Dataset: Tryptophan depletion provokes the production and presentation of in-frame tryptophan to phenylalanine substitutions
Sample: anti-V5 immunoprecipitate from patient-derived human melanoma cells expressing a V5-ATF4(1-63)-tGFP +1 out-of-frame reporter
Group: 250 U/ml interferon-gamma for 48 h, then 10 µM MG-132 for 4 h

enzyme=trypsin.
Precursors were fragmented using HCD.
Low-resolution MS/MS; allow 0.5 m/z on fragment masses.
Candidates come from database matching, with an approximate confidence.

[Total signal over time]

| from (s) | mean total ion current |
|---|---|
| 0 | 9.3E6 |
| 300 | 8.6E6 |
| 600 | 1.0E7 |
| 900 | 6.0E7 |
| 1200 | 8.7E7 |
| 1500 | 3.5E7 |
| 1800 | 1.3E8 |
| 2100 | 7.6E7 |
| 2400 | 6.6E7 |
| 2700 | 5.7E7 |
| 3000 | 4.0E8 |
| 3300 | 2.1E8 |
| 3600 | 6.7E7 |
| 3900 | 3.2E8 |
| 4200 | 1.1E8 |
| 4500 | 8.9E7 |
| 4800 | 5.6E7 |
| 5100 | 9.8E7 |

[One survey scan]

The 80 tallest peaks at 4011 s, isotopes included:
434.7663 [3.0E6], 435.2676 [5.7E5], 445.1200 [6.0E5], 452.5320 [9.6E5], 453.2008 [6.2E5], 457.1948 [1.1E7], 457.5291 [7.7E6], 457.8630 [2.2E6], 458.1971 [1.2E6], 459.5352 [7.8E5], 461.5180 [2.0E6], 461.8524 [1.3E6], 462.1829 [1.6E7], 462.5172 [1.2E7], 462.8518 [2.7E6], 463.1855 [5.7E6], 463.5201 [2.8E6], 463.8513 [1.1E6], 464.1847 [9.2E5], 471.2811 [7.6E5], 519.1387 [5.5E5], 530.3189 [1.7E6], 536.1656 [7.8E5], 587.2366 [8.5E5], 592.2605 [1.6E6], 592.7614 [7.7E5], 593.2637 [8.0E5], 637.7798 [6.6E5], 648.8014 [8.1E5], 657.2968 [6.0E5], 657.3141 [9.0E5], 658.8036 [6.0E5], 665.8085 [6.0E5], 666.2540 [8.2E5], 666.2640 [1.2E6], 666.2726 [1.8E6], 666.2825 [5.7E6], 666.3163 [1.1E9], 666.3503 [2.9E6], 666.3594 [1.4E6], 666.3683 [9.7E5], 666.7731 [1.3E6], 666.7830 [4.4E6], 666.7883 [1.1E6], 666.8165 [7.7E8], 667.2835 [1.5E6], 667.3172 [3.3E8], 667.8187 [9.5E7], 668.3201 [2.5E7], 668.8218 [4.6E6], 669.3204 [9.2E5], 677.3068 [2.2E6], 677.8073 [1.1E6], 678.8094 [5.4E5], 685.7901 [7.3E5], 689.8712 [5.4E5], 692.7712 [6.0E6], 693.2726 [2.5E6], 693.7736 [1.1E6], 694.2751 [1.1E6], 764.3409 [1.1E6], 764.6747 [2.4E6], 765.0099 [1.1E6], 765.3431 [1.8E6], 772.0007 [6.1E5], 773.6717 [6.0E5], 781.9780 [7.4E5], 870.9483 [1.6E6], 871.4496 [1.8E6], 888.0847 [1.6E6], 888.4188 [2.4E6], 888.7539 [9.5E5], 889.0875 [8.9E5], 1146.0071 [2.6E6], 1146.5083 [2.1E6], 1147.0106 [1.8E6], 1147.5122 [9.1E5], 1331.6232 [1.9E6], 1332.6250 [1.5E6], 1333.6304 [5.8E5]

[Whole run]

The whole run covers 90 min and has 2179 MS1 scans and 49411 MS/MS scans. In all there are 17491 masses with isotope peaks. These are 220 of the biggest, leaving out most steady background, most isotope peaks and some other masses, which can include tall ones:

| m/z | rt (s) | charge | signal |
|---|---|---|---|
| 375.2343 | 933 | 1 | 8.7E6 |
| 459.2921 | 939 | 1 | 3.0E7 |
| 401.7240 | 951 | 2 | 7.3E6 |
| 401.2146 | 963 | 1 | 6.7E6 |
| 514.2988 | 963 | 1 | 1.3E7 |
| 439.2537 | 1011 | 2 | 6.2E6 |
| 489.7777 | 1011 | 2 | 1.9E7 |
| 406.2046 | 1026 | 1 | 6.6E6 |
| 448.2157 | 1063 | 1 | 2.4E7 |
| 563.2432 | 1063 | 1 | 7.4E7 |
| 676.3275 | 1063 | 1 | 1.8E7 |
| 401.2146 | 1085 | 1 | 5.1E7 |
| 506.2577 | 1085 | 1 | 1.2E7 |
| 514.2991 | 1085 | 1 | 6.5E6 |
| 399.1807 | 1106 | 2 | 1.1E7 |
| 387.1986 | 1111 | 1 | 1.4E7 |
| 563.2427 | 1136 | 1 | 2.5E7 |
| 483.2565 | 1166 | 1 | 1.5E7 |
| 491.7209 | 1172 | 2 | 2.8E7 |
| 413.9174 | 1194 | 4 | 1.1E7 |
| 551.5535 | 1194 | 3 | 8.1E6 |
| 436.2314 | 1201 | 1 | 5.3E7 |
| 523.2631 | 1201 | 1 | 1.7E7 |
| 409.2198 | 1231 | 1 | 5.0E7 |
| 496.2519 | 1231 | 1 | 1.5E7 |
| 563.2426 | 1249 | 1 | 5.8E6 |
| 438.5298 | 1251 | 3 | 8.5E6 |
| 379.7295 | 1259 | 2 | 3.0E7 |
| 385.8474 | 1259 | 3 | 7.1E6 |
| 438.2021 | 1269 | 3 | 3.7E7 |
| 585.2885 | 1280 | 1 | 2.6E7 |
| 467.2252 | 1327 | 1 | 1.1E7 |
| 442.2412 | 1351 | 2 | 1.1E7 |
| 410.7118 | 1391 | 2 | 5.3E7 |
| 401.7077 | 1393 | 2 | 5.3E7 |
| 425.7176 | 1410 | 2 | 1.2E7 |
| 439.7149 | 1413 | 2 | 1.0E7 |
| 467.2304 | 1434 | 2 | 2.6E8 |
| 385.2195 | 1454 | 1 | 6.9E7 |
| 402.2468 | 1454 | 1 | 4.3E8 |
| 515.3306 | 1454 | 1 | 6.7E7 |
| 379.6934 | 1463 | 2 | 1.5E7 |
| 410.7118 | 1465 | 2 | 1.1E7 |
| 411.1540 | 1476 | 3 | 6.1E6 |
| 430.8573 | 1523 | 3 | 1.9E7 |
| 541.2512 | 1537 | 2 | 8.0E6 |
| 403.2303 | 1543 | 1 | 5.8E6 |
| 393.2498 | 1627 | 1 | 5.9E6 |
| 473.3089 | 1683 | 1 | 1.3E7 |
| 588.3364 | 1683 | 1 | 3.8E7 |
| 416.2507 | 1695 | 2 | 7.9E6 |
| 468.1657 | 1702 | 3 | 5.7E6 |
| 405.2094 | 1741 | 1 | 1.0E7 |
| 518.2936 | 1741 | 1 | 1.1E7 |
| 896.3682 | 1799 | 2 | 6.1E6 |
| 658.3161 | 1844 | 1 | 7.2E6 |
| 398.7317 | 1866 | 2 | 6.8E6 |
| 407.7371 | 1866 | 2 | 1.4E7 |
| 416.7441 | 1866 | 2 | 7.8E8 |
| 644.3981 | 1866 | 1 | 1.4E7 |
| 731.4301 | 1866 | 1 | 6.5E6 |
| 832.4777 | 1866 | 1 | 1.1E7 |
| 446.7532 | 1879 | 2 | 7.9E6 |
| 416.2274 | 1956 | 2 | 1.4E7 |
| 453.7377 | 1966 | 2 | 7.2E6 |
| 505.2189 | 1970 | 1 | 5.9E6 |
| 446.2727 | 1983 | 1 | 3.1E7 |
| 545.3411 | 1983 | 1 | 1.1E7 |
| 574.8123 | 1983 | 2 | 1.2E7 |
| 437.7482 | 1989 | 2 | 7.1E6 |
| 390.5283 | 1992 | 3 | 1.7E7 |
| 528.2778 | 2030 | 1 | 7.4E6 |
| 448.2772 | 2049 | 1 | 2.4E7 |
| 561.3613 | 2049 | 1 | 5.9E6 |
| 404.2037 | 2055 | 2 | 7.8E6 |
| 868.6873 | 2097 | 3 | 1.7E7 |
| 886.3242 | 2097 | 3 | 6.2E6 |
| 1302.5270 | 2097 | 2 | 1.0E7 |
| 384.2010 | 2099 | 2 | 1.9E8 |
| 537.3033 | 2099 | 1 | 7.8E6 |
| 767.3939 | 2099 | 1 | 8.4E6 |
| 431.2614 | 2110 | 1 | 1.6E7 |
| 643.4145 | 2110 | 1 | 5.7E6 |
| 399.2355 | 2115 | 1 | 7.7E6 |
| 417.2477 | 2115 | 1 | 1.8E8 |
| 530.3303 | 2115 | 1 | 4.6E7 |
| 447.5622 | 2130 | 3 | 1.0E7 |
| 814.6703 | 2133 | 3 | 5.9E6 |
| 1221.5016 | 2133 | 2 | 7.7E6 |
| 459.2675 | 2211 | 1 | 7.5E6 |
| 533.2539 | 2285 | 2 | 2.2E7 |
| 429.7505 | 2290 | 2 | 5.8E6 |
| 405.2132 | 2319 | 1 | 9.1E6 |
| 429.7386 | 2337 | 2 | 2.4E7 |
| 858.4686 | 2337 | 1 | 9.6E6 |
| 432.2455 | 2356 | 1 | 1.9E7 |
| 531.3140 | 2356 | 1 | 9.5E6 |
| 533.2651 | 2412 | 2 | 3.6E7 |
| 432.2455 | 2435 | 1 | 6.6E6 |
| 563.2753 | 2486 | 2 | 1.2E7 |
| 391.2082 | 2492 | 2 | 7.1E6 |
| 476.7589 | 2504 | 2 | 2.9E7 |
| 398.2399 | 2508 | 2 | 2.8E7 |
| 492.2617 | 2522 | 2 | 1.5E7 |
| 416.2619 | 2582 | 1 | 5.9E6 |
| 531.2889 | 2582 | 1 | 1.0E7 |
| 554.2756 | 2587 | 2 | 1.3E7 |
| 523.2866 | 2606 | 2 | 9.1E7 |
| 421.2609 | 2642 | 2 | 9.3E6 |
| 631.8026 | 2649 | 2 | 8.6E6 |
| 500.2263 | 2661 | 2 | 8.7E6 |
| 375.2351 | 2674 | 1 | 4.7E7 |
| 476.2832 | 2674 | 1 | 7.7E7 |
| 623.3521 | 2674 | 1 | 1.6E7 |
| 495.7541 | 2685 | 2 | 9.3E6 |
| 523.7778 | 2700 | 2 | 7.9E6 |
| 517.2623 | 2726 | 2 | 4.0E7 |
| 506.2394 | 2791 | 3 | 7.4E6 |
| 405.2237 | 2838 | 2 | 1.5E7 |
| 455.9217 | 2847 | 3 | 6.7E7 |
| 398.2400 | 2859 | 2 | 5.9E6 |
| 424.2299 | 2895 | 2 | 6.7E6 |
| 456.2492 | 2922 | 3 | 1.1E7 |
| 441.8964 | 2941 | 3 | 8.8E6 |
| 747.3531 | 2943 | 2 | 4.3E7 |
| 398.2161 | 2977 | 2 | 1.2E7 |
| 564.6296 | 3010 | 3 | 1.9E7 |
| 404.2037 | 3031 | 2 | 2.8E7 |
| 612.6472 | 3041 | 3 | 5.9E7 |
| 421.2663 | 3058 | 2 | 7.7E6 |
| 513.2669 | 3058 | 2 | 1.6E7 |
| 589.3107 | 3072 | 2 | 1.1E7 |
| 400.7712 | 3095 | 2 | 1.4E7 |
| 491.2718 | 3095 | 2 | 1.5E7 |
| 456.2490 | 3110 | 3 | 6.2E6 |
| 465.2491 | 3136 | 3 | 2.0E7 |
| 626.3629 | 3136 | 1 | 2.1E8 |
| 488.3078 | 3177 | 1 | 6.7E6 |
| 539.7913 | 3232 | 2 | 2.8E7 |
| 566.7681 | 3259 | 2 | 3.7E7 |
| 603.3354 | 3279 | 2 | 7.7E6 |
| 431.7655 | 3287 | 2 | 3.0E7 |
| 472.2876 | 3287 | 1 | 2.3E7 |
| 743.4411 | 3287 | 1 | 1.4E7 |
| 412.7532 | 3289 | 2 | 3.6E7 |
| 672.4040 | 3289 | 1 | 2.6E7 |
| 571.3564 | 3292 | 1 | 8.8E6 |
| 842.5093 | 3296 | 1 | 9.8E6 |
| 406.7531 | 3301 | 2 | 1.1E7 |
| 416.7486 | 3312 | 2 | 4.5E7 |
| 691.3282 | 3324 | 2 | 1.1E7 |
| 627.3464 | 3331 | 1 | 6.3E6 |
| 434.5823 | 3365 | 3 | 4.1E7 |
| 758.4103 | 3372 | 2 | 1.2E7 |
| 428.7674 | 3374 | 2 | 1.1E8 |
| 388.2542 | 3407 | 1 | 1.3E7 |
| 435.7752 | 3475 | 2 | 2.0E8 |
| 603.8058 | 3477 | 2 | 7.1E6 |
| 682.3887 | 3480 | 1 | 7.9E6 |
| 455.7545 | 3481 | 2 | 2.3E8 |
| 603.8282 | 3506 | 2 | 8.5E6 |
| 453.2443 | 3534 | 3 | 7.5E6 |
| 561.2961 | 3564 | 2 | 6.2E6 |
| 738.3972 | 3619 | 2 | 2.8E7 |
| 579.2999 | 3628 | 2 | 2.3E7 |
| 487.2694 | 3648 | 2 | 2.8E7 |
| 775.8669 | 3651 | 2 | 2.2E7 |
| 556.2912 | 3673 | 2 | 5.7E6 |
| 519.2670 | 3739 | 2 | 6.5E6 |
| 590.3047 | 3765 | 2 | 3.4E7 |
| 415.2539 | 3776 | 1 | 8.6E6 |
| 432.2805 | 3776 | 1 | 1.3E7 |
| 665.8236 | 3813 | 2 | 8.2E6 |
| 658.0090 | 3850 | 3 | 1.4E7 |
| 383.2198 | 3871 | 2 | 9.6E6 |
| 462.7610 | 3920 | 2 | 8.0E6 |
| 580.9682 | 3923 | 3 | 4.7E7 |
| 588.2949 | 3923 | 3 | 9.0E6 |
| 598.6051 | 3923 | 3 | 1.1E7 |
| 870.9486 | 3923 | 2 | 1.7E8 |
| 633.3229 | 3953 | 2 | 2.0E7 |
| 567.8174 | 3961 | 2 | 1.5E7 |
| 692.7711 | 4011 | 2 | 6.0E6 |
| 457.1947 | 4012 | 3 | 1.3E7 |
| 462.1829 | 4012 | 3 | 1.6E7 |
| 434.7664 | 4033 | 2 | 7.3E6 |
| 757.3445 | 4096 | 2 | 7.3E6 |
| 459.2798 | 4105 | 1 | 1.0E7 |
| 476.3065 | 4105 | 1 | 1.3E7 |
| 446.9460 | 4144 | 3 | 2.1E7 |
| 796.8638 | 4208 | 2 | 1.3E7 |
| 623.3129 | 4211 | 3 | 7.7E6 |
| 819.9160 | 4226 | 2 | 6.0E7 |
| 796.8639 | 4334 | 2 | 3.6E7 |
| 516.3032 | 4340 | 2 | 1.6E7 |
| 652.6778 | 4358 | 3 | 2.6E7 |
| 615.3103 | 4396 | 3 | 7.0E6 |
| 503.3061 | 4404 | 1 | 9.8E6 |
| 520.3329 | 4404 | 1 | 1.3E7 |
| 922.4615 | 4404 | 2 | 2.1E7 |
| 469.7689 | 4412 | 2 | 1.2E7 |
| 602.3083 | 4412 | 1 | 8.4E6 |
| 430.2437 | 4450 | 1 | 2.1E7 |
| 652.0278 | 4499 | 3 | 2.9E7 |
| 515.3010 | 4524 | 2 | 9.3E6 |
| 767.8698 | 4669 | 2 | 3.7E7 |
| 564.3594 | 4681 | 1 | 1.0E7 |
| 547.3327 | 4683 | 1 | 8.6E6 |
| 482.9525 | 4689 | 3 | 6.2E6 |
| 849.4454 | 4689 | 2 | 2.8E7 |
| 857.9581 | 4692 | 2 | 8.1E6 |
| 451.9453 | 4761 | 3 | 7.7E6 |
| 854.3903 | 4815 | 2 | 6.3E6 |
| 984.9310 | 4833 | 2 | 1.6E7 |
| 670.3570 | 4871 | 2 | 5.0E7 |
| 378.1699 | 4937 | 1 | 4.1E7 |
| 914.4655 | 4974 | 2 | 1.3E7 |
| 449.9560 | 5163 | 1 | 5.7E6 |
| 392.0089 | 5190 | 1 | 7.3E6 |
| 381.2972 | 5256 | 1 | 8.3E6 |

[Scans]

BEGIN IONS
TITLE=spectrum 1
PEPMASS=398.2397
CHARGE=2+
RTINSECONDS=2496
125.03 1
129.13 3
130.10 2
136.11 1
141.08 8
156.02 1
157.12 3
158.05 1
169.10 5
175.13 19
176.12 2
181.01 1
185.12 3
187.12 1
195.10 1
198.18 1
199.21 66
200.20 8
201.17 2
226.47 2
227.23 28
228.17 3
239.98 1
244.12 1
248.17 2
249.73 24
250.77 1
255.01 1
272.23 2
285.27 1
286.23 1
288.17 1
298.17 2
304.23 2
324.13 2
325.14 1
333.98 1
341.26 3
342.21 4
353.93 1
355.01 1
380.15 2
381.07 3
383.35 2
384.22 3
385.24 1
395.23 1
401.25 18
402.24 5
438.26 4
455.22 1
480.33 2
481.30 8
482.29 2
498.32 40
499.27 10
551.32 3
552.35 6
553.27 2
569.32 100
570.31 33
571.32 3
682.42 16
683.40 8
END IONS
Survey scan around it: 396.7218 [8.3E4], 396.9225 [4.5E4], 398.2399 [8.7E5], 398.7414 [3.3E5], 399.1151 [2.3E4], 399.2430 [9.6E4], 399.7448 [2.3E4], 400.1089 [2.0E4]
ID: IIAPPER
Estimated probability: 99%
Interpreted peaks: 175.13 (y1 +R); 401.25 (y3 +PE); 498.32 (y4 +P); 249.73 (y4 2+); 569.32 (y5 +A); 682.42 (y6 +I); 227.23 (b2 +II); 157.12 (y1-H2O); 384.22 (y3-NH3); 481.30 (y4-NH3); 551.32 (y5-H2O); 552.35 (y5-NH3); 199.21 (a2); 385.24 (y3-NH3 iso1); 402.24 (y3 iso1); 482.29 (y4-NH3 iso1); 499.27 (y4 iso1); 553.27 (y5-NH3 iso1); 570.31 (y5 iso1); 683.40 (y6 iso1)

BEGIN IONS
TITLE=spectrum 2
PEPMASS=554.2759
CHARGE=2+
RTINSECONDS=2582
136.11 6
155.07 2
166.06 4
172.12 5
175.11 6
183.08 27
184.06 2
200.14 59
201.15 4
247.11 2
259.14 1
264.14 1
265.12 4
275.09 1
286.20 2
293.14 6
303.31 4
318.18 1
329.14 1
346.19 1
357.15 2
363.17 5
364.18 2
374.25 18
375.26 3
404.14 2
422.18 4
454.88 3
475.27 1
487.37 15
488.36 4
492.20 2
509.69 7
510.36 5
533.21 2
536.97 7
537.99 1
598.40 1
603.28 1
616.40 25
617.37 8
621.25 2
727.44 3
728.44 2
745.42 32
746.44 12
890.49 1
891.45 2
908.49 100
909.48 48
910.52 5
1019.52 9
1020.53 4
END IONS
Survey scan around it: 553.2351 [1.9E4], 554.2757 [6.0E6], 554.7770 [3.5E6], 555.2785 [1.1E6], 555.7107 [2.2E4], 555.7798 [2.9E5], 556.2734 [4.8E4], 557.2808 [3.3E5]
ID: AQYEEIAQR
Estimated probability: 99%
Interpreted peaks: 175.11 (y1 +R); 303.31 (y2 +Q); 374.25 (y3 +A); 487.37 (y4 +I); 616.40 (y5 +E); 745.42 (y6 +E); 908.49 (y7 +Y); 454.88 (y7 2+); 200.14 (b2 +AQ); 363.17 (b3 +Y); 492.20 (b4 +E); 621.25 (b5 +E); 727.44 (y6-H2O); 1019.52 (y8-NH3); 183.08 (b2-NH3); 172.12 (a2); 136.11 (immonium Y); 364.18 (b3 iso1); 375.26 (y3 iso1); 488.36 (y4 iso1); 617.37 (y5 iso1); 746.44 (y6 iso1); 909.48 (y7 iso1); 1020.53 (y8-NH3 iso1)

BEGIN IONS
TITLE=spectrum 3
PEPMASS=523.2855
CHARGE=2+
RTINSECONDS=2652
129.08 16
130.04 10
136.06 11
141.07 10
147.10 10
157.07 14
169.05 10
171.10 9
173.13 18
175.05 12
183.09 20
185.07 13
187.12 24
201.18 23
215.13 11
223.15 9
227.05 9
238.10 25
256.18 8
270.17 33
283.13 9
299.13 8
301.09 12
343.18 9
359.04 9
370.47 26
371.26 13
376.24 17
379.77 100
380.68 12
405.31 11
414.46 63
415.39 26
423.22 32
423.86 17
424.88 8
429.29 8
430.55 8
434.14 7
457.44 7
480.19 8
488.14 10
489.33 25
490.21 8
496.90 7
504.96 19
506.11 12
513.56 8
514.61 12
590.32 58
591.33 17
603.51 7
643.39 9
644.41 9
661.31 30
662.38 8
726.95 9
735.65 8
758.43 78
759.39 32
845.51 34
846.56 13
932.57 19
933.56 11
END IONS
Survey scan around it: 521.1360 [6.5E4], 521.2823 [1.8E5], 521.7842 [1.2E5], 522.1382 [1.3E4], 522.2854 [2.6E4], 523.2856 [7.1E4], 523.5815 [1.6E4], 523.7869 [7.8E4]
ID: LSSPATLNSR
Estimated probability: 99%
Interpreted peaks: 175.05 (y1 +R); 376.24 (y3 +NS); 489.33 (y4 +L); 590.32 (y5 +T); 661.31 (y6 +A); 758.43 (y7 +P); 379.77 (y7 2+); 845.51 (y8 +S); 423.22 (y8 2+); 932.57 (y9 +S); 201.18 (b2 +LS); 157.07 (y1-H2O); 643.39 (y6-H2O); 414.46 (y8-H2O 2+); 183.09 (b2-H2O); 270.17 (b3-H2O); 173.13 (a2); 514.61 (prec-H2O 2+); 490.21 (y4 iso1); 591.33 (y5 iso1); 662.38 (y6 iso1); 759.39 (y7 iso1); 846.56 (y8 iso1); 933.56 (y9 iso1)

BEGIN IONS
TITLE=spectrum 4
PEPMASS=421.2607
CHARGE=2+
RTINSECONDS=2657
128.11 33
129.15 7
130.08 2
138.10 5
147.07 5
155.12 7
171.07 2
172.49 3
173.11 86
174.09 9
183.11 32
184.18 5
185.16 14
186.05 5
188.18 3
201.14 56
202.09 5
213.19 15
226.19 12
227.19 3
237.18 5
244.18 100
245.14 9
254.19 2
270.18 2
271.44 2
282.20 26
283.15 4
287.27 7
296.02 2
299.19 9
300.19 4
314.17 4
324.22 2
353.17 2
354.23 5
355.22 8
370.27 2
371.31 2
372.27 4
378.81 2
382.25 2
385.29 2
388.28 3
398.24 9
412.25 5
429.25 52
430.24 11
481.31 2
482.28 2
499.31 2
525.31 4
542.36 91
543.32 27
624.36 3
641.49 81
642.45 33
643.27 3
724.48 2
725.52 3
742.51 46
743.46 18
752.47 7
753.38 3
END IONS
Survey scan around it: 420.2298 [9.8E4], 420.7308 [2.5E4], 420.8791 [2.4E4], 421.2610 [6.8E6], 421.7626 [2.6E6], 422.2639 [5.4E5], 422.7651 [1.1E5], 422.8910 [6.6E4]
ID: VTVLGQPK
Estimated probability: 99%
Interpreted peaks: 147.07 (y1 +K); 244.18 (y2 +P); 372.27 (y3 +Q); 429.25 (y4 +G); 542.36 (y5 +L); 641.49 (y6 +V); 742.51 (y7 +T); 201.14 (b2 +VT); 226.19 (y2-H2O); 354.23 (y3-H2O); 355.22 (y3-NH3); 525.31 (y5-NH3); 624.36 (y6-NH3); 724.48 (y7-H2O); 725.52 (y7-NH3); 183.11 (b2-H2O); 282.20 (b3-H2O); 173.11 (a2); 430.24 (y4 iso1); 543.32 (y5 iso1); 642.45 (y6 iso1); 743.46 (y7 iso1)

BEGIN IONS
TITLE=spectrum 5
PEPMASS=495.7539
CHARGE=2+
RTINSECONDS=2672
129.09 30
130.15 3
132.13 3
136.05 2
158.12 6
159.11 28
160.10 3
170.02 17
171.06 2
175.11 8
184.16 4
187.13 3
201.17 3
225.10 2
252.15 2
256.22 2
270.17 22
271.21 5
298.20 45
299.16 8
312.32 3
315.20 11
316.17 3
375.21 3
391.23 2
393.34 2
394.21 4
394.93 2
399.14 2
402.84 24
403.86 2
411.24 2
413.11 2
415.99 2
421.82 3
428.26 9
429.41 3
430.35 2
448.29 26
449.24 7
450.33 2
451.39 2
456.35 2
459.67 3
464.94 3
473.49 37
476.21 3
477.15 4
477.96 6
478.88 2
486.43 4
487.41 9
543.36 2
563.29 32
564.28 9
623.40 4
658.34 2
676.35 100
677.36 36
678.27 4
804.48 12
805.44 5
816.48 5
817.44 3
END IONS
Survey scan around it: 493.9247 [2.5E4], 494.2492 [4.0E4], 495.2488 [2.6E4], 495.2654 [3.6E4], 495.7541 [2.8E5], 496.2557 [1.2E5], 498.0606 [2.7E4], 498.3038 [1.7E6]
ID: WKIDGSER
Estimated probability: 98%
Interpreted peaks: 175.11 (y1 +R); 391.23 (y3 +SE); 448.29 (y4 +G); 563.29 (y5 +D); 676.35 (y6 +I); 804.48 (y7 +K); 402.84 (y7 2+); 315.20 (b2 +WK); 428.26 (b3 +I); 543.36 (b4 +D); 816.48 (b7 +GSE); 158.12 (y1-NH3); 658.34 (y6-H2O); 298.20 (b2-NH3); 411.24 (b3-NH3); 429.41 (b3 iso1); 449.24 (y4 iso1); 564.28 (y5 iso1); 677.36 (y6 iso1); 805.44 (y7 iso1); 817.44 (b7 iso1)

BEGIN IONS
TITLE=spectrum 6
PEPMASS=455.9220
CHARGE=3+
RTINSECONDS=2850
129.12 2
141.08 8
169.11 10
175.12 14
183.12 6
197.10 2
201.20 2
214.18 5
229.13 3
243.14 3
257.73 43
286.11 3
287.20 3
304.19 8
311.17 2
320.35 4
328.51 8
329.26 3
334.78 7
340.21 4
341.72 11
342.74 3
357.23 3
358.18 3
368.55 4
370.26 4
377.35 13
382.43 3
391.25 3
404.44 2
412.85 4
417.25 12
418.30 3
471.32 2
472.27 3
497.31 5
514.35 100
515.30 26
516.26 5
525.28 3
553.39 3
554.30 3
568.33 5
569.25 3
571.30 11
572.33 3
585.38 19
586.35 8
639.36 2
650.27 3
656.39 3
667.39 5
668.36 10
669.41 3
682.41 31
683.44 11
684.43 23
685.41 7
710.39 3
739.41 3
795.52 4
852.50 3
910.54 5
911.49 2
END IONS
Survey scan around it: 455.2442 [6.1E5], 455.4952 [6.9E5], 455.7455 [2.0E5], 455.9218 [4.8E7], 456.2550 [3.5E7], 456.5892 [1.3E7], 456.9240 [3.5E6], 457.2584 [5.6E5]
ID: VNNKDLPAPIER
Estimated probability: 99%
Interpreted peaks: 175.12 (y1 +R); 304.19 (y2 +E); 417.25 (y3 +I); 514.35 (y4 +P); 257.73 (y4 2+); 585.38 (y5 +A); 682.41 (y6 +P); 341.72 (y6 2+); 795.52 (y7 +L); 910.54 (y8 +D); 214.18 (b2 +VN); 571.30 (b5 +NKD); 684.43 (b6 +L); 391.25 (b7 2+ +P); 852.50 (b8 +A); 497.31 (y4-NH3); 197.10 (b2-NH3); 311.17 (b3-NH3); 418.30 (y3 iso1); 515.30 (y4 iso1); 572.33 (b5 iso1); 586.35 (y5 iso1); 683.44 (y6 iso1); 685.41 (b6 iso1); 911.49 (y8 iso1)

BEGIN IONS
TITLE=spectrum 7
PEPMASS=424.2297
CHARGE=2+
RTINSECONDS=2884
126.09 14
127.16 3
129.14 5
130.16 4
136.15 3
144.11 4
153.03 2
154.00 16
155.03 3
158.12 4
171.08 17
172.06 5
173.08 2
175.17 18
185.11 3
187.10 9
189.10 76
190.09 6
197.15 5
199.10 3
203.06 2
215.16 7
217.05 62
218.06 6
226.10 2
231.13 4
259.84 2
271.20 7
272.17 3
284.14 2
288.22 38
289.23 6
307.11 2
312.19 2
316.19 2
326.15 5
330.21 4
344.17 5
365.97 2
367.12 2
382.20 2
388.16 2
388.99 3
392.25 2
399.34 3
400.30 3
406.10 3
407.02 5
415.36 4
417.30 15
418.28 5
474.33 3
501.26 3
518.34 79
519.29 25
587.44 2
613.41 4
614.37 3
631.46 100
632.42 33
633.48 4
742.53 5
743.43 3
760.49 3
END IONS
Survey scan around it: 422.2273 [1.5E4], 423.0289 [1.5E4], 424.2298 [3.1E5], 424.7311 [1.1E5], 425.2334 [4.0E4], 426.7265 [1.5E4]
ID: SEITELR
Estimated probability: 90%
Other possibilities: SELTELR, probability 10%
Mass alone cannot separate the I and L versions.
Interpreted peaks, assuming the first: 175.17 (y1 +R); 288.22 (y2 +L); 417.30 (y3 +E); 518.34 (y4 +T); 631.46 (y5 +I); 760.49 (y6 +E); 217.05 (b2 +SE); 330.21 (b3 +I); 158.12 (y1-NH3); 271.20 (y2-NH3); 501.26 (y4-NH3); 613.41 (y5-H2O); 742.53 (y6-H2O); 199.10 (b2-H2O); 312.19 (b3-H2O); 189.10 (a2); 418.28 (y3 iso1); 519.29 (y4 iso1); 632.42 (y5 iso1)

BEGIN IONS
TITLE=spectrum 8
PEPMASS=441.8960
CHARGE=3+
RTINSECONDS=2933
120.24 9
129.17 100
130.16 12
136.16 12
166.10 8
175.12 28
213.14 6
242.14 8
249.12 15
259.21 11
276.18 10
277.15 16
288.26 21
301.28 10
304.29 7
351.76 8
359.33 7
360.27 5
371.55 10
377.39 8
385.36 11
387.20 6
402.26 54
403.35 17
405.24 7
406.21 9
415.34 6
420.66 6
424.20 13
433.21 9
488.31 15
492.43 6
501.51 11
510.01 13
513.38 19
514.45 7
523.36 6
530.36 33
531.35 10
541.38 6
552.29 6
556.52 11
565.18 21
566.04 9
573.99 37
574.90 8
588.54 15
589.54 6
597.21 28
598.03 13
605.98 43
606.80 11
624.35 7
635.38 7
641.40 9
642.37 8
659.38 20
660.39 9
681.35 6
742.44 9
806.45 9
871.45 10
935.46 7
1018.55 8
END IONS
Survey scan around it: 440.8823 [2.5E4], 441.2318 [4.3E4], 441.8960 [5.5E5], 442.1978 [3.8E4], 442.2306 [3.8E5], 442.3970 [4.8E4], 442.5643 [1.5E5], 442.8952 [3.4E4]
ID: IKFEM[Oxidation]EQNLR
Estimated probability: 99%
Interpreted peaks: 175.12 (y1 +R); 288.26 (y2 +L); 402.26 (y3 +N); 530.36 (y4 +Q); 659.38 (y5 +E); 806.45 (y6 +M[Oxidation]); 935.46 (y7 +E); 605.98 (y9 2+ +KF); 242.14 (b2 +IK); 641.40 (y5-H2O); 1018.55 (b8-H2O); 510.01 (b8-H2O 2+); 120.24 (immonium F); 403.35 (y3 iso1); 531.35 (y4 iso1); 660.39 (y5 iso1)

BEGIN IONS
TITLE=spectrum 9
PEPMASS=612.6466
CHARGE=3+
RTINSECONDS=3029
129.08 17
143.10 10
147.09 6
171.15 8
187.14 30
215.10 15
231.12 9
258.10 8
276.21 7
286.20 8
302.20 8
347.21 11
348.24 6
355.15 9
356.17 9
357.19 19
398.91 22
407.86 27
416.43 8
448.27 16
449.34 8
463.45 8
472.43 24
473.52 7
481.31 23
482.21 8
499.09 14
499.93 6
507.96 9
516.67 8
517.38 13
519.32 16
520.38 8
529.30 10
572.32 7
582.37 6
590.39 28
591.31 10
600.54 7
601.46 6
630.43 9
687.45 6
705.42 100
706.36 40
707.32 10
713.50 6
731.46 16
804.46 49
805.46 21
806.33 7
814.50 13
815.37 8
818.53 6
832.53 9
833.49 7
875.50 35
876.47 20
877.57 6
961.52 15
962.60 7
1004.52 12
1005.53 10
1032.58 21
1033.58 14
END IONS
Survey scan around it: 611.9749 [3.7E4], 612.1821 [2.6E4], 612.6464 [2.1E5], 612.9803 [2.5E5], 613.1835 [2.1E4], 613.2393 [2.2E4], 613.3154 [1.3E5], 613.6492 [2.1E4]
ID: TLKGETTTEAVDAATAEK
Estimated probability: 99%
Interpreted peaks: 147.09 (y1 +K); 276.21 (y2 +E); 347.21 (y3 +A); 448.27 (y4 +T); 519.32 (y5 +A); 590.39 (y6 +A); 705.42 (y7 +D); 804.46 (y8 +V); 875.50 (y9 +A); 1004.52 (y10 +E); 215.10 (b2 +TL); 529.30 (b5 +KGE); 630.43 (b6 +T); 731.46 (b7 +T); 832.53 (b8 +T); 961.52 (b9 +E); 481.31 (b9 2+); 1032.58 (b10 +A); 516.67 (b10 2+); 572.32 (y6-H2O); 687.45 (y7-H2O); 713.50 (b7-H2O); 814.50 (b8-H2O); 472.43 (b9-H2O 2+); 507.96 (b10-H2O 2+); 187.14 (a2); 591.31 (y6 iso1); 706.36 (y7 iso1); 805.46 (y8 iso1); 815.37 (b8-H2O iso1); 876.47 (y9 iso1); 962.60 (b9 iso1); 1033.58 (b10 iso1)

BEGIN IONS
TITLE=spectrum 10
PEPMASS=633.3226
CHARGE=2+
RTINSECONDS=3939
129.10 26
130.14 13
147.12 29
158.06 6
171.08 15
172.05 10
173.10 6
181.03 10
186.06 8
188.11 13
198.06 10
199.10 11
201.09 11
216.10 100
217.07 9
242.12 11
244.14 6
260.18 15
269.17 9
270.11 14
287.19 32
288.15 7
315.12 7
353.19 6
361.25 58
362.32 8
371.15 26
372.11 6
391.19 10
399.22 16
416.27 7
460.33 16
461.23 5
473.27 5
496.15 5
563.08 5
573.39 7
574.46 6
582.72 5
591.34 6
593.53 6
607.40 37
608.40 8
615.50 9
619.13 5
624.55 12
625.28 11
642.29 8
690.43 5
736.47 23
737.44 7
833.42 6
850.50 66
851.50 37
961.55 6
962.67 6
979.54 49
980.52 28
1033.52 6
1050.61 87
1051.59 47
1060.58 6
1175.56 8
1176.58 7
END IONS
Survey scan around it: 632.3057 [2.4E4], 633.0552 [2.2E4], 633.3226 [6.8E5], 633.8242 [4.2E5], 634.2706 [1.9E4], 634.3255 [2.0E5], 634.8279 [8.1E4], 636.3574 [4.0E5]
ID: TNAENEFVTIK
Estimated probability: 99%
Interpreted peaks: 147.12 (y1 +K); 260.18 (y2 +I); 361.25 (y3 +T); 460.33 (y4 +V); 607.40 (y5 +F); 736.47 (y6 +E); 850.50 (y7 +N); 979.54 (y8 +E); 1050.61 (y9 +A); 216.10 (b2 +TN); 287.19 (b3 +A); 416.27 (b4 +E); 129.10 (y1-H2O); 242.12 (y2-H2O); 833.42 (y7-NH3); 961.55 (y8-H2O); 1033.52 (y9-NH3); 198.06 (b2-H2O); 199.10 (b2-NH3); 269.17 (b3-H2O); 270.11 (b3-NH3); 399.22 (b4-NH3); 642.29 (b6-NH3); 188.11 (a2); 624.55 (prec-H2O 2+); 625.28 (prec-NH3 2+); 362.32 (y3 iso1); 461.23 (y4 iso1); 608.40 (y5 iso1); 737.44 (y6 iso1); 851.50 (y7 iso1); 980.52 (y8 iso1); 1051.59 (y9 iso1)

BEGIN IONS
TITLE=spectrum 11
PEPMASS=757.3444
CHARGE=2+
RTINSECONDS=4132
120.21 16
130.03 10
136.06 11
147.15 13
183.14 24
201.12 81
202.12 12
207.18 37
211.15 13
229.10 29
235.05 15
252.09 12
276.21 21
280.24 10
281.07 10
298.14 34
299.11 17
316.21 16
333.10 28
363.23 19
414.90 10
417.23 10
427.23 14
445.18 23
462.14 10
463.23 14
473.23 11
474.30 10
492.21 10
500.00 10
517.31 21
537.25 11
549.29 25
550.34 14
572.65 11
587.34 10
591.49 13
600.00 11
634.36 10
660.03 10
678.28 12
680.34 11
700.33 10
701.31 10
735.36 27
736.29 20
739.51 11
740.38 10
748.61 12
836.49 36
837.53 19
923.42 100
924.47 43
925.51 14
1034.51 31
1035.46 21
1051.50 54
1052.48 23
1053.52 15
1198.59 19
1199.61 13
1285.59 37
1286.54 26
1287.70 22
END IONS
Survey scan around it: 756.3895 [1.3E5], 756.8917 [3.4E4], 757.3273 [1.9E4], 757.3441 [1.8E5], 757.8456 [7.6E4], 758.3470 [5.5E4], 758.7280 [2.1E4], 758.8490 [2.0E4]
ID: EVSFQSTGESEWK
Estimated probability: 99%
Interpreted peaks: 147.15 (y1 +K); 333.10 (y2 +W); 549.29 (y4 +SE); 735.36 (y6 +GE); 836.49 (y7 +T); 923.42 (y8 +S); 1051.50 (y9 +Q); 1198.59 (y10 +F); 600.00 (y10 2+); 1285.59 (y11 +S); 229.10 (b2 +EV); 316.21 (b3 +S); 463.23 (b4 +F); 211.15 (b2-H2O); 298.14 (b3-H2O); 201.12 (a2); 445.18 (b4-H2O or y3-NH3); 462.14 (y3 or y8 2+); 678.28 (y5 or b6); 1034.51 (b10-H2O or y9-NH3); 748.61 (prec-H2O 2+); 120.21 (immonium F); 837.53 (y7 iso1); 924.47 (y8 iso1); 1199.61 (y10 iso1); 1286.54 (y11 iso1)

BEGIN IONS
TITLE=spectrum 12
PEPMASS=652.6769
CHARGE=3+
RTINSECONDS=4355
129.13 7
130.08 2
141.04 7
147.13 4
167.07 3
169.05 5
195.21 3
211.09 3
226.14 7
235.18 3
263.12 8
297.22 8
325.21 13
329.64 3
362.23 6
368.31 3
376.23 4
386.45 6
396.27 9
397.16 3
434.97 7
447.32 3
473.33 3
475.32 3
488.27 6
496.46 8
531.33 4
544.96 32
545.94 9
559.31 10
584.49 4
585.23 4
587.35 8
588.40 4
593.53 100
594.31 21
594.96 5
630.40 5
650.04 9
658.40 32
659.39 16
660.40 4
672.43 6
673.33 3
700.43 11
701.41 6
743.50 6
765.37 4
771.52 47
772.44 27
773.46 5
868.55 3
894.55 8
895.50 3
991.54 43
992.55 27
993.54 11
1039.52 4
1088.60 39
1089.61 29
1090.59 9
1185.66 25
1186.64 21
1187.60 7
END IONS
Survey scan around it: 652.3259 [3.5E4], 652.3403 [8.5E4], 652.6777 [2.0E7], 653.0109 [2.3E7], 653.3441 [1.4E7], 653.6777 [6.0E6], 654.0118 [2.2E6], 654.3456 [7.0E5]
ID: APQVYVLPPPEEEMTKK
Estimated probability: 99%
Interpreted peaks: 147.13 (y1 +K); 376.23 (y3 +TK); 765.37 (y6 +EEM); 991.54 (y8 +PE); 496.46 (y8 2+); 1088.60 (y9 +P); 544.96 (y9 2+); 1185.66 (y10 +P); 593.53 (y10 2+); 650.04 (y11 2+ +L); 169.05 (b2 +AP); 297.22 (b3 +Q); 396.27 (b4 +V); 559.31 (b5 +Y); 658.40 (b6 +V); 771.52 (b7 +L); 868.55 (b8 +P); 434.97 (b8 2+); 129.13 (y1-H2O); 587.35 (b11-H2O 2+); 368.31 (a4); 630.40 (a6); 743.50 (a7); 397.16 (b4 iso1); 659.39 (b6 iso1); 772.44 (b7 iso1); 992.55 (y8 iso1); 1089.61 (y9 iso1); 1186.64 (y10 iso1)

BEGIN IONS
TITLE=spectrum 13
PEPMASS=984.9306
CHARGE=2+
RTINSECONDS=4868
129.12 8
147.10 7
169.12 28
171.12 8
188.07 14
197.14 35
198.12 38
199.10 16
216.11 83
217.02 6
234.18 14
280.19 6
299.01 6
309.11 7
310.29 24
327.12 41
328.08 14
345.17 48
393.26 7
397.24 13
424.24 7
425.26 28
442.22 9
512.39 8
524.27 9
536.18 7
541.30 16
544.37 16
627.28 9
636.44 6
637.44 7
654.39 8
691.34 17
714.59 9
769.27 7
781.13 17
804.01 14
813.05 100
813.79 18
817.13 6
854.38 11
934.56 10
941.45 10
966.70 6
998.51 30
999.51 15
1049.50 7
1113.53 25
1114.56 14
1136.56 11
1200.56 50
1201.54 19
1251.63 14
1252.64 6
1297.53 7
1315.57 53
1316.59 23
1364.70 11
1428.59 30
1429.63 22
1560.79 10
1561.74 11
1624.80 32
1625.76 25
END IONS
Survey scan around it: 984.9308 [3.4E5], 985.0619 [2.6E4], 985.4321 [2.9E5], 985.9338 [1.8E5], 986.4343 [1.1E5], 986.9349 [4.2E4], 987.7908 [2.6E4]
ID: NTEPVLDSDGSYFM[Oxidation]YSK
Estimated probability: 99%
Interpreted peaks: 147.10 (y1 +K); 234.18 (y2 +S); 397.24 (y3 +Y); 544.37 (y4 +M[Oxidation]); 691.34 (y5 +F); 854.38 (y6 +Y); 941.45 (y7 +S); 998.51 (y8 +G); 1113.53 (y9 +D); 1200.56 (y10 +S); 1315.57 (y11 +D); 1428.59 (y12 +L); 1624.80 (y14 +PV); 813.05 (y14 2+); 216.11 (b2 +NT); 345.17 (b3 +E); 442.22 (b4 +P); 541.30 (b5 +V); 654.39 (b6 +L); 129.12 (y1-H2O); 1297.53 (y11-H2O); 804.01 (y14-H2O 2+); 198.12 (b2-H2O); 327.12 (b3-H2O); 424.24 (b4-H2O); 425.26 (b4-NH3); 524.27 (b5-NH3); 636.44 (b6-H2O); 637.44 (b6-NH3); 188.07 (a2); 999.51 (y8 iso1); 1114.56 (y9 iso1); 1201.54 (y10 iso1); 1316.59 (y11 iso1); 1429.63 (y12 iso1); 1625.76 (y14 iso1)

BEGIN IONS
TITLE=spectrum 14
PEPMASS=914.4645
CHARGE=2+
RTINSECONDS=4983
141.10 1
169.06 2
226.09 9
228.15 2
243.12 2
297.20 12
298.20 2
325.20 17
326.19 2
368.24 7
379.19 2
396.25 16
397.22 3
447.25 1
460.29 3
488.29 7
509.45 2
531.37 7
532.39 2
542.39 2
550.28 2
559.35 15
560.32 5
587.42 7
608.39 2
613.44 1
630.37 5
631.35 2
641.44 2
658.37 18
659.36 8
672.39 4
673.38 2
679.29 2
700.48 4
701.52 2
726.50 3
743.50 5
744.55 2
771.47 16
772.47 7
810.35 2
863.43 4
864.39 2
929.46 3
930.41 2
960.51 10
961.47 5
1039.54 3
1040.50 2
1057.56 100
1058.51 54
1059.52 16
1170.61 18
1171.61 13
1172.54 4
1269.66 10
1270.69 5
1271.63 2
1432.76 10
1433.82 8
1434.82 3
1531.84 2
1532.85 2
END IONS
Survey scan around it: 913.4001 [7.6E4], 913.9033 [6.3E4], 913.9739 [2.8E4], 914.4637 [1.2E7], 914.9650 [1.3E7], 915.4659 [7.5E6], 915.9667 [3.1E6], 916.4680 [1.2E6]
Against scan 12, this peptide measures about 128.09 Da lighter. The peaks in common include that scan's b3, b4, b5, b6 and b7. Moved by the same mass: scan 12's y8 to 863.43 (y7 here), y9 to 960.51 (y8 here), y10 to 1057.56 (y9 here).
ID: APQVYVLPPPEEEMTK
Estimated probability: 99%
Interpreted peaks: 863.43 (y7); 960.51 (y8 +P); 1057.56 (y9 +P); 1170.61 (y10 +L); 1269.66 (y11 +V); 1432.76 (y12 +Y); 297.20 (b3 +APQ); 396.25 (b4 +V); 559.35 (b5 +Y); 658.37 (b6 +V); 771.47 (b7 +L); 1039.54 (y9-H2O); 542.39 (b5-NH3); 641.44 (b6-NH3); 141.10 (a2); 368.24 (a4); 531.37 (a5); 630.37 (a6); 743.50 (a7); 397.22 (b4 iso1); 560.32 (b5 iso1); 659.36 (b6 iso1); 772.47 (b7 iso1); 864.39 (y7 iso1); 961.47 (y8 iso1); 1058.51 (y9 iso1); 1171.61 (y10 iso1); 1270.69 (y11 iso1); 1433.82 (y12 iso1)

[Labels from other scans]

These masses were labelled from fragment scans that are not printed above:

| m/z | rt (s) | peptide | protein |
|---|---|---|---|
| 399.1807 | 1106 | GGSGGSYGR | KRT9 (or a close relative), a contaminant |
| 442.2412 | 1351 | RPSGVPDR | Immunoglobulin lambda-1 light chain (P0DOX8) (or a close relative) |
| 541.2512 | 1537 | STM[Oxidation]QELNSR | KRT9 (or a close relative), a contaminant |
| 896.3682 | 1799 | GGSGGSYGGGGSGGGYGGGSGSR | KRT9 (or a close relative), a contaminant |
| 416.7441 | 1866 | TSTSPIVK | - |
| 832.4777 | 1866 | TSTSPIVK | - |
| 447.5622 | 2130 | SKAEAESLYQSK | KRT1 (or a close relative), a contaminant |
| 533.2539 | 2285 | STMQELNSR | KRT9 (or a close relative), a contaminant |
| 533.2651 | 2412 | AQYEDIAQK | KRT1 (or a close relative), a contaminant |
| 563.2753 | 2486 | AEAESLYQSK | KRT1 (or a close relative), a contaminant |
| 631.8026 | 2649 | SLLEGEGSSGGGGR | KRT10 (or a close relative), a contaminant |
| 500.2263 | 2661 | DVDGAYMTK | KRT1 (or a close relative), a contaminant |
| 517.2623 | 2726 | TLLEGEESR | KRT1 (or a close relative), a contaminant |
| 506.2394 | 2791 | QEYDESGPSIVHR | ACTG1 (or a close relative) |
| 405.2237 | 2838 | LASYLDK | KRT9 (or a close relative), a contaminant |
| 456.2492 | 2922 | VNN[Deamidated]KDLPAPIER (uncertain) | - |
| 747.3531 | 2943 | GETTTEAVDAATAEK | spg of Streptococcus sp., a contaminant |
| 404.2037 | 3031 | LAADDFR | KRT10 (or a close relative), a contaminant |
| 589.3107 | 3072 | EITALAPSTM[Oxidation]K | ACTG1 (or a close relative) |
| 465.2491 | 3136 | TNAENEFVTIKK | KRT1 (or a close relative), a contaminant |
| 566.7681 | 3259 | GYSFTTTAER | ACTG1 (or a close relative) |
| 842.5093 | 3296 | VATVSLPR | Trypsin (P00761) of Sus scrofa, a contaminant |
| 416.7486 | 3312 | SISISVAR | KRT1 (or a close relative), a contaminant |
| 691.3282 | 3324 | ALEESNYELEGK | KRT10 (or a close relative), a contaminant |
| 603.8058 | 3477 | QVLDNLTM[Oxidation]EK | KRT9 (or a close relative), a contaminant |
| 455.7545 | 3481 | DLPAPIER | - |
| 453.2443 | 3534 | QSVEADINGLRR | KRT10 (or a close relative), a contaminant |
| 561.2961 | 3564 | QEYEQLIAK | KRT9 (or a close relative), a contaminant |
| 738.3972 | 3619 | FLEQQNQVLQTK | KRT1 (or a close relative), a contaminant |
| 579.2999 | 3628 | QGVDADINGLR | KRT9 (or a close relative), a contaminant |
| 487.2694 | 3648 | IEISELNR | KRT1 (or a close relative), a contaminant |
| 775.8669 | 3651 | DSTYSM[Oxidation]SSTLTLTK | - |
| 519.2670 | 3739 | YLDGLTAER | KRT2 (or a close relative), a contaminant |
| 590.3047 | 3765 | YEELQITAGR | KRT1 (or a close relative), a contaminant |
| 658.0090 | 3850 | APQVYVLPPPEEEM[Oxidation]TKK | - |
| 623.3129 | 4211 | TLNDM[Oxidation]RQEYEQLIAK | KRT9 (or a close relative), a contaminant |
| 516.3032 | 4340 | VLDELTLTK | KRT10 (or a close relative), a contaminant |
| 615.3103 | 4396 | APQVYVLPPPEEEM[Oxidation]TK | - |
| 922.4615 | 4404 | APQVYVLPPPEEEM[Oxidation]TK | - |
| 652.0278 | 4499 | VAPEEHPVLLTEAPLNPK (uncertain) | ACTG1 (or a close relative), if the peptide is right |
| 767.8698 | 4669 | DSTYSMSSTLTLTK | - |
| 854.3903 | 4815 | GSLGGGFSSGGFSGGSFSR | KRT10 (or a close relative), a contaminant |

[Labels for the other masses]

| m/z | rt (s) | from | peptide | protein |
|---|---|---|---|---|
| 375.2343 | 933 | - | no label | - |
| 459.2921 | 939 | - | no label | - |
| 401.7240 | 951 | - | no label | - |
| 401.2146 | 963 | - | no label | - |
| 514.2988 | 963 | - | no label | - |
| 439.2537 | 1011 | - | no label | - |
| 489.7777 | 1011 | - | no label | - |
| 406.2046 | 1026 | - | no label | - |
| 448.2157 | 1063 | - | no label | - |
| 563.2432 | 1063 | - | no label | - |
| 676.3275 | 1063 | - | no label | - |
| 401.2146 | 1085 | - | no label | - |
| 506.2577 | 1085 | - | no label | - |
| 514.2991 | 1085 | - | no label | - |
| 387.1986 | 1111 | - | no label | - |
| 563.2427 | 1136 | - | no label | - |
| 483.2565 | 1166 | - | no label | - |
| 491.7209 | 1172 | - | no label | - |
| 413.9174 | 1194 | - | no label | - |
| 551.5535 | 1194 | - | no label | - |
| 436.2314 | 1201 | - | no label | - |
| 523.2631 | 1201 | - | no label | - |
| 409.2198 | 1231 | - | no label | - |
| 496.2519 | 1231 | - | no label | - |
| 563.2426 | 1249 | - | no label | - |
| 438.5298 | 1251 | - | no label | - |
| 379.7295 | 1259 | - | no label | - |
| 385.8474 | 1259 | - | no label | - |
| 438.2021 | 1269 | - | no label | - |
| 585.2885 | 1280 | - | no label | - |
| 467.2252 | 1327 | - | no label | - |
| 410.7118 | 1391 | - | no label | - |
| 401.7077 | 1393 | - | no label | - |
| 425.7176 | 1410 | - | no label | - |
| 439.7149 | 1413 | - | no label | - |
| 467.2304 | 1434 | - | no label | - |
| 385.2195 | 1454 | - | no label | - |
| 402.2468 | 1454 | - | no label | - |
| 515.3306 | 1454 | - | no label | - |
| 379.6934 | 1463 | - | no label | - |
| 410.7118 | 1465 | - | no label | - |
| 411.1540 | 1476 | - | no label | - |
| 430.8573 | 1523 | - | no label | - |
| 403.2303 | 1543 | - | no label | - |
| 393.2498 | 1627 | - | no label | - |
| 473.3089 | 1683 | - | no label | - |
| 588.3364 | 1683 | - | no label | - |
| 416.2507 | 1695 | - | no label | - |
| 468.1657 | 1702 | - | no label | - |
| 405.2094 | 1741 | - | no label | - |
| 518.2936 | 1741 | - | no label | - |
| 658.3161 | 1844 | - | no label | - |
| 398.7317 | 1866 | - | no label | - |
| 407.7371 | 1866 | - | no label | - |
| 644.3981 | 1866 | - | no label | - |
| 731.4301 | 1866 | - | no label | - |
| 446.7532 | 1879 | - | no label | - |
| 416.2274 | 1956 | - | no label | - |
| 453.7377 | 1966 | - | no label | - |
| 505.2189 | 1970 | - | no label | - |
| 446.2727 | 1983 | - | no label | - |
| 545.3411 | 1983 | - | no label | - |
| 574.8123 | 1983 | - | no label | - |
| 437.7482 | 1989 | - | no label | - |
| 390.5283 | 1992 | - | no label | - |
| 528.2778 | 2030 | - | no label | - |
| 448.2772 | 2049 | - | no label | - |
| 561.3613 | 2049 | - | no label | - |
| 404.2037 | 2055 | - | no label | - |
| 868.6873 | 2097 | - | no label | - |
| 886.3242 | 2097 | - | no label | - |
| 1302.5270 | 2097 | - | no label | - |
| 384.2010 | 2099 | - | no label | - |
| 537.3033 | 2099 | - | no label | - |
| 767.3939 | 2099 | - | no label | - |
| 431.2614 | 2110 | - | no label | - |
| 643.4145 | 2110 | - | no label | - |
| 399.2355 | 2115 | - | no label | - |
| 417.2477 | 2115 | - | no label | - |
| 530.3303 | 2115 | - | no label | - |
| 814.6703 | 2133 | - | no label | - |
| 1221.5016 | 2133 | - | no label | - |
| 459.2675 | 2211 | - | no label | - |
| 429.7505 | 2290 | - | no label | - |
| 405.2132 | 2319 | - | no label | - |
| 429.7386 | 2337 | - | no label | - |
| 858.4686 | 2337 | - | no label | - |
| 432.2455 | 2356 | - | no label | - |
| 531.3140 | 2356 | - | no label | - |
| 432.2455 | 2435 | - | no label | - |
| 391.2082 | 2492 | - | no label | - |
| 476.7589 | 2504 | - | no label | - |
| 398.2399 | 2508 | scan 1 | IIAPPER | ACTG1 (or a close relative) |
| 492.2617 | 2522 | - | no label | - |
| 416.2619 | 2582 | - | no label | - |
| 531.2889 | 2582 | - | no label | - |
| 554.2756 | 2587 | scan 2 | AQYEEIAQR | KRT2 (or a close relative), a contaminant |
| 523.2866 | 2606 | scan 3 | LSSPATLNSR | Trypsin (P00761) of Sus scrofa, a contaminant |
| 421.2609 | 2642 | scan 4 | VTVLGQPK | Immunoglobulin lambda-1 light chain (P0DOX8) (or a close relative) |
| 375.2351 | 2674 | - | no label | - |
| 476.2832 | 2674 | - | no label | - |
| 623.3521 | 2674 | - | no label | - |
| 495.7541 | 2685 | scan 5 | WKIDGSER | - |
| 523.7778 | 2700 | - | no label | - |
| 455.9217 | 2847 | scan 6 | VNNKDLPAPIER | - |
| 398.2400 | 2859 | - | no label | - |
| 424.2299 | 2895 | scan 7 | SEITELR | KRT10 (or a close relative), a contaminant |
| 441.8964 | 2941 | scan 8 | IKFEM[Oxidation]EQNLR | KRT9 (or a close relative), a contaminant |
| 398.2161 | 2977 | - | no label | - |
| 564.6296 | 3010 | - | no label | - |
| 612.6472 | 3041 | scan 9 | TLKGETTTEAVDAATAEK | spg of Streptococcus sp., a contaminant |
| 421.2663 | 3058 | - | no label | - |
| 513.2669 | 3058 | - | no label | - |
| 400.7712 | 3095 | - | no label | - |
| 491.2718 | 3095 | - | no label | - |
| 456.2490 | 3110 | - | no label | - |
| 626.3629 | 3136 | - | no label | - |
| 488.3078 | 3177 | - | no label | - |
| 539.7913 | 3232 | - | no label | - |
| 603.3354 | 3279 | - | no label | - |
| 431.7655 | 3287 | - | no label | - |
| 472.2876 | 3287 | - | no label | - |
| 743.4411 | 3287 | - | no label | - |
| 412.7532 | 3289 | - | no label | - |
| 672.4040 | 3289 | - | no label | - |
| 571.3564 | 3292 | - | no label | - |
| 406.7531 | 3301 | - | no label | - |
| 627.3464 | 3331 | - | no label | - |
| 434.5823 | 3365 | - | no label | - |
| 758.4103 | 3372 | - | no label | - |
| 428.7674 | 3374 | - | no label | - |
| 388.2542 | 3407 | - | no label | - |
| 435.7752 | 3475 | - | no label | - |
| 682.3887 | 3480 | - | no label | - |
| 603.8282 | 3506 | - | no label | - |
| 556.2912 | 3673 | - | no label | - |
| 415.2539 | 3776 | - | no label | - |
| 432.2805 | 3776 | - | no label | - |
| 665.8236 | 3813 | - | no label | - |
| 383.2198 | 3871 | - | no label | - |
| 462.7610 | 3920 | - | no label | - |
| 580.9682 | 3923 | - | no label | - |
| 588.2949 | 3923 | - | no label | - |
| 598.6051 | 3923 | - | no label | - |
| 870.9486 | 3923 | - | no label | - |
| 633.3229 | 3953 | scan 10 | TNAENEFVTIK | KRT1 (or a close relative), a contaminant |
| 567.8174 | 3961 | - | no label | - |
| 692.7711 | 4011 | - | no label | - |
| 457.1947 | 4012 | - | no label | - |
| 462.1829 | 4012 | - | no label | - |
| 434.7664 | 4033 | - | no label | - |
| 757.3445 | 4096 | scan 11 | EVSFQSTGESEWK | C1QBP |
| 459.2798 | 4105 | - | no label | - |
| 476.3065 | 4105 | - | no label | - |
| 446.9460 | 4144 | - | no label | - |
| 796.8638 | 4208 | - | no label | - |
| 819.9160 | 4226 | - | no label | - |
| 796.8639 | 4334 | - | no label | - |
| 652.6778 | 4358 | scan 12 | APQVYVLPPPEEEMTKK | - |
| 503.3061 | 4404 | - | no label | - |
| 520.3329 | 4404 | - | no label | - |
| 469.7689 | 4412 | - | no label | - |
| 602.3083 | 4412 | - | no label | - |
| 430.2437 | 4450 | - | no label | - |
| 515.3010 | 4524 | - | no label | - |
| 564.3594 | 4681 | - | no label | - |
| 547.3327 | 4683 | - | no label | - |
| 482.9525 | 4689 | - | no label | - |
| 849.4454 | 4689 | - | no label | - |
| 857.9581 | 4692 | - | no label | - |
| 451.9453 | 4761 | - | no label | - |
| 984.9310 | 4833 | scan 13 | NTEPVLDSDGSYFM[Oxidation]YSK | - |
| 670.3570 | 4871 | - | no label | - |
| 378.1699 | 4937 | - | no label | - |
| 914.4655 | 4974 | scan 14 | APQVYVLPPPEEEMTK | - |
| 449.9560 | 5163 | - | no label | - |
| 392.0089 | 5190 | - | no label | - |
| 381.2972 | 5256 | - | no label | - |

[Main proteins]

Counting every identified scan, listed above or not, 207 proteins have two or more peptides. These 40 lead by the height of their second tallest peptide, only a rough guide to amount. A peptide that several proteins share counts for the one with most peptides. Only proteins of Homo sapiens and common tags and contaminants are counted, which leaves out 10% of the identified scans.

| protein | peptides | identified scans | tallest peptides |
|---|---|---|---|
| Trypsin (P00761, Sus scrofa), a common contaminant | 8 | 63 | 1.3E9 9.1E7 4.4E6 |
| Keratin, type II cytoskeletal 1 (KRT1, P04264), a common contaminant | 58 | 123 | 5.1E7 4.5E7 4.0E7 |
| Immunoglobulin G-binding protein G (spg, P06654, Streptococcus sp.), a common contaminant | 18 | 77 | 5.9E7 4.3E7 8.8E6 |
| Actin, cytoplasmic 2 (ACTG1, P63261) (or a close relative) | 20 | 87 | 4.6E7 3.7E7 3.2E7 |
| Keratin, type I cytoskeletal 9 (KRT9, P35527), a common contaminant | 40 | 73 | 3.3E7 2.4E7 2.3E7 |
| Keratin, type I cytoskeletal 10 (KRT10, P13645), a common contaminant | 33 | 53 | 2.8E7 1.9E7 1.6E7 |
| Ubiquitin-ribosomal protein eL40 fusion protein (UBA52, P62987) (or a close relative) | 7 | 41 | 2.2E7 1.2E7 3.2E6 |
| Immunoglobulin lambda-1 light chain (P0DOX8) (or a close relative) | 2 | 4 | 1.1E7 9.3E6 |
| Keratin, type II cytoskeletal 2 epidermal (KRT2, P35908), a common contaminant | 33 | 42 | 1.3E7 6.5E6 4.9E6 |
| Keratin, type II cytoskeletal 5 (KRT5, P13647), a common contaminant | 31 | 37 | 5.1E6 4.2E6 4.1E6 |
| Keratin, type I cytoskeletal 14 (KRT14, P02533), a common contaminant | 24 | 44 | 5.0E6 3.7E6 3.4E6 |
| Keratin, type II cytoskeletal 6C (KRT6C, P48668) (or a close relative), a common contaminant | 23 | 28 | 3.6E6 3.6E6 3.0E6 |
| Keratin, type I cytoskeletal 16 (KRT16, P08779), a common contaminant | 15 | 22 | 3.7E6 2.8E6 2.3E6 |
| Complement component 1 Q subcomponent-binding protein, mitochondrial (C1QBP, Q07021) | 3 | 15 | 7.3E6 2.0E6 6.3E5 |
| Actin maturation protease (ACTMAP, Q5BKX5) | 3 | 6 | 3.0E6 2.0E6 3.8E5 |
| Hornerin (HRNR, Q86YZ3), a common contaminant | 21 | 30 | 4.6E6 1.7E6 1.3E6 |
| Albumin (ALB, P02769, Bos taurus), a common contaminant | 9 | 20 | 1.6E6 1.4E6 1.3E6 |
| Annexin A2 (ANXA2, P07355) | 11 | 12 | 1.1E6 1.0E6 6.6E5 |
| Keratin, type II cytoskeletal 6B (KRT6B, P04259), a common contaminant | 4 | 4 | 1.3E6 9.2E5 5.3E4 |
| Dermcidin (DCD, P81605), a common contaminant | 3 | 4 | 2.0E6 8.7E5 5.6E5 |
| Protein transport protein Sec16A (SEC16A, O15027) | 20 | 23 | 8.3E5 7.6E5 5.9E5 |
| Small ribosomal subunit protein uS3 (RPS3, P23396) | 11 | 15 | 6.3E5 6.1E5 5.8E5 |
| Vimentin (VIM, P08670) | 24 | 30 | 8.8E5 6.0E5 5.7E5 |
| Small ribosomal subunit protein uS9 (RPS16, P62249) | 7 | 9 | 8.3E5 5.9E5 2.6E5 |
| Small ribosomal subunit protein eS1 (RPS3A, P61247) | 8 | 10 | 6.8E5 5.4E5 4.4E5 |
| Plectin (PLEC, Q15149) | 74 | 78 | 9.7E5 5.2E5 4.6E5 |
| Keratin, type I cytoskeletal 13 (KRT13, P13646), a common contaminant | 10 | 11 | 6.5E5 5.2E5 1.8E5 |
| Desmoplakin (DSP, P15924) | 33 | 34 | 5.1E5 5.0E5 4.6E5 |
| Alpha-1-antiproteinase (SERPINA1, P34955, Bos taurus), a common contaminant | 7 | 7 | 7.2E5 5.0E5 2.2E5 |
| Small ribosomal subunit protein uS17 (RPS11, P62280) | 5 | 5 | 5.9E5 4.9E5 3.2E5 |
| Large ribosomal subunit protein uL5 (RPL11, P62913) | 3 | 5 | 7.3E5 4.6E5 1.6E5 |
| Large ribosomal subunit protein eL27 (RPL27, P61353) | 3 | 4 | 6.4E5 4.4E5 1.6E5 |
| Keratin, type I cytoskeletal 17 (KRT17, Q04695), a common contaminant | 8 | 8 | 5.0E5 4.2E5 2.3E5 |
| Small ribosomal subunit protein eS4, X isoform (RPS4X, P62701) | 7 | 7 | 1.7E6 4.2E5 3.3E5 |
| Histone H2B type 1-D (H2BC5, P58876) (or a close relative) | 4 | 4 | 7.6E5 4.2E5 1.3E5 |
| Tubulin alpha-1A chain (TUBA1A, Q71U36) (or a close relative) | 4 | 4 | 4.5E5 4.2E5 3.5E5 |
| PDZ domain-containing protein GIPC1 (GIPC1, O14908) | 7 | 8 | 4.6E5 4.1E5 3.5E5 |
| Small ribosomal subunit protein eS7 (RPS7, P62081) | 3 | 5 | 4.2E5 4.1E5 2.8E5 |
| Small ribosomal subunit protein eS19 (RPS19, P39019) | 5 | 6 | 5.0E5 4.0E5 2.6E5 |
| Desmoglein-1 (DSG1, Q02413), a common contaminant | 14 | 14 | 4.0E5 3.9E5 3.7E5 |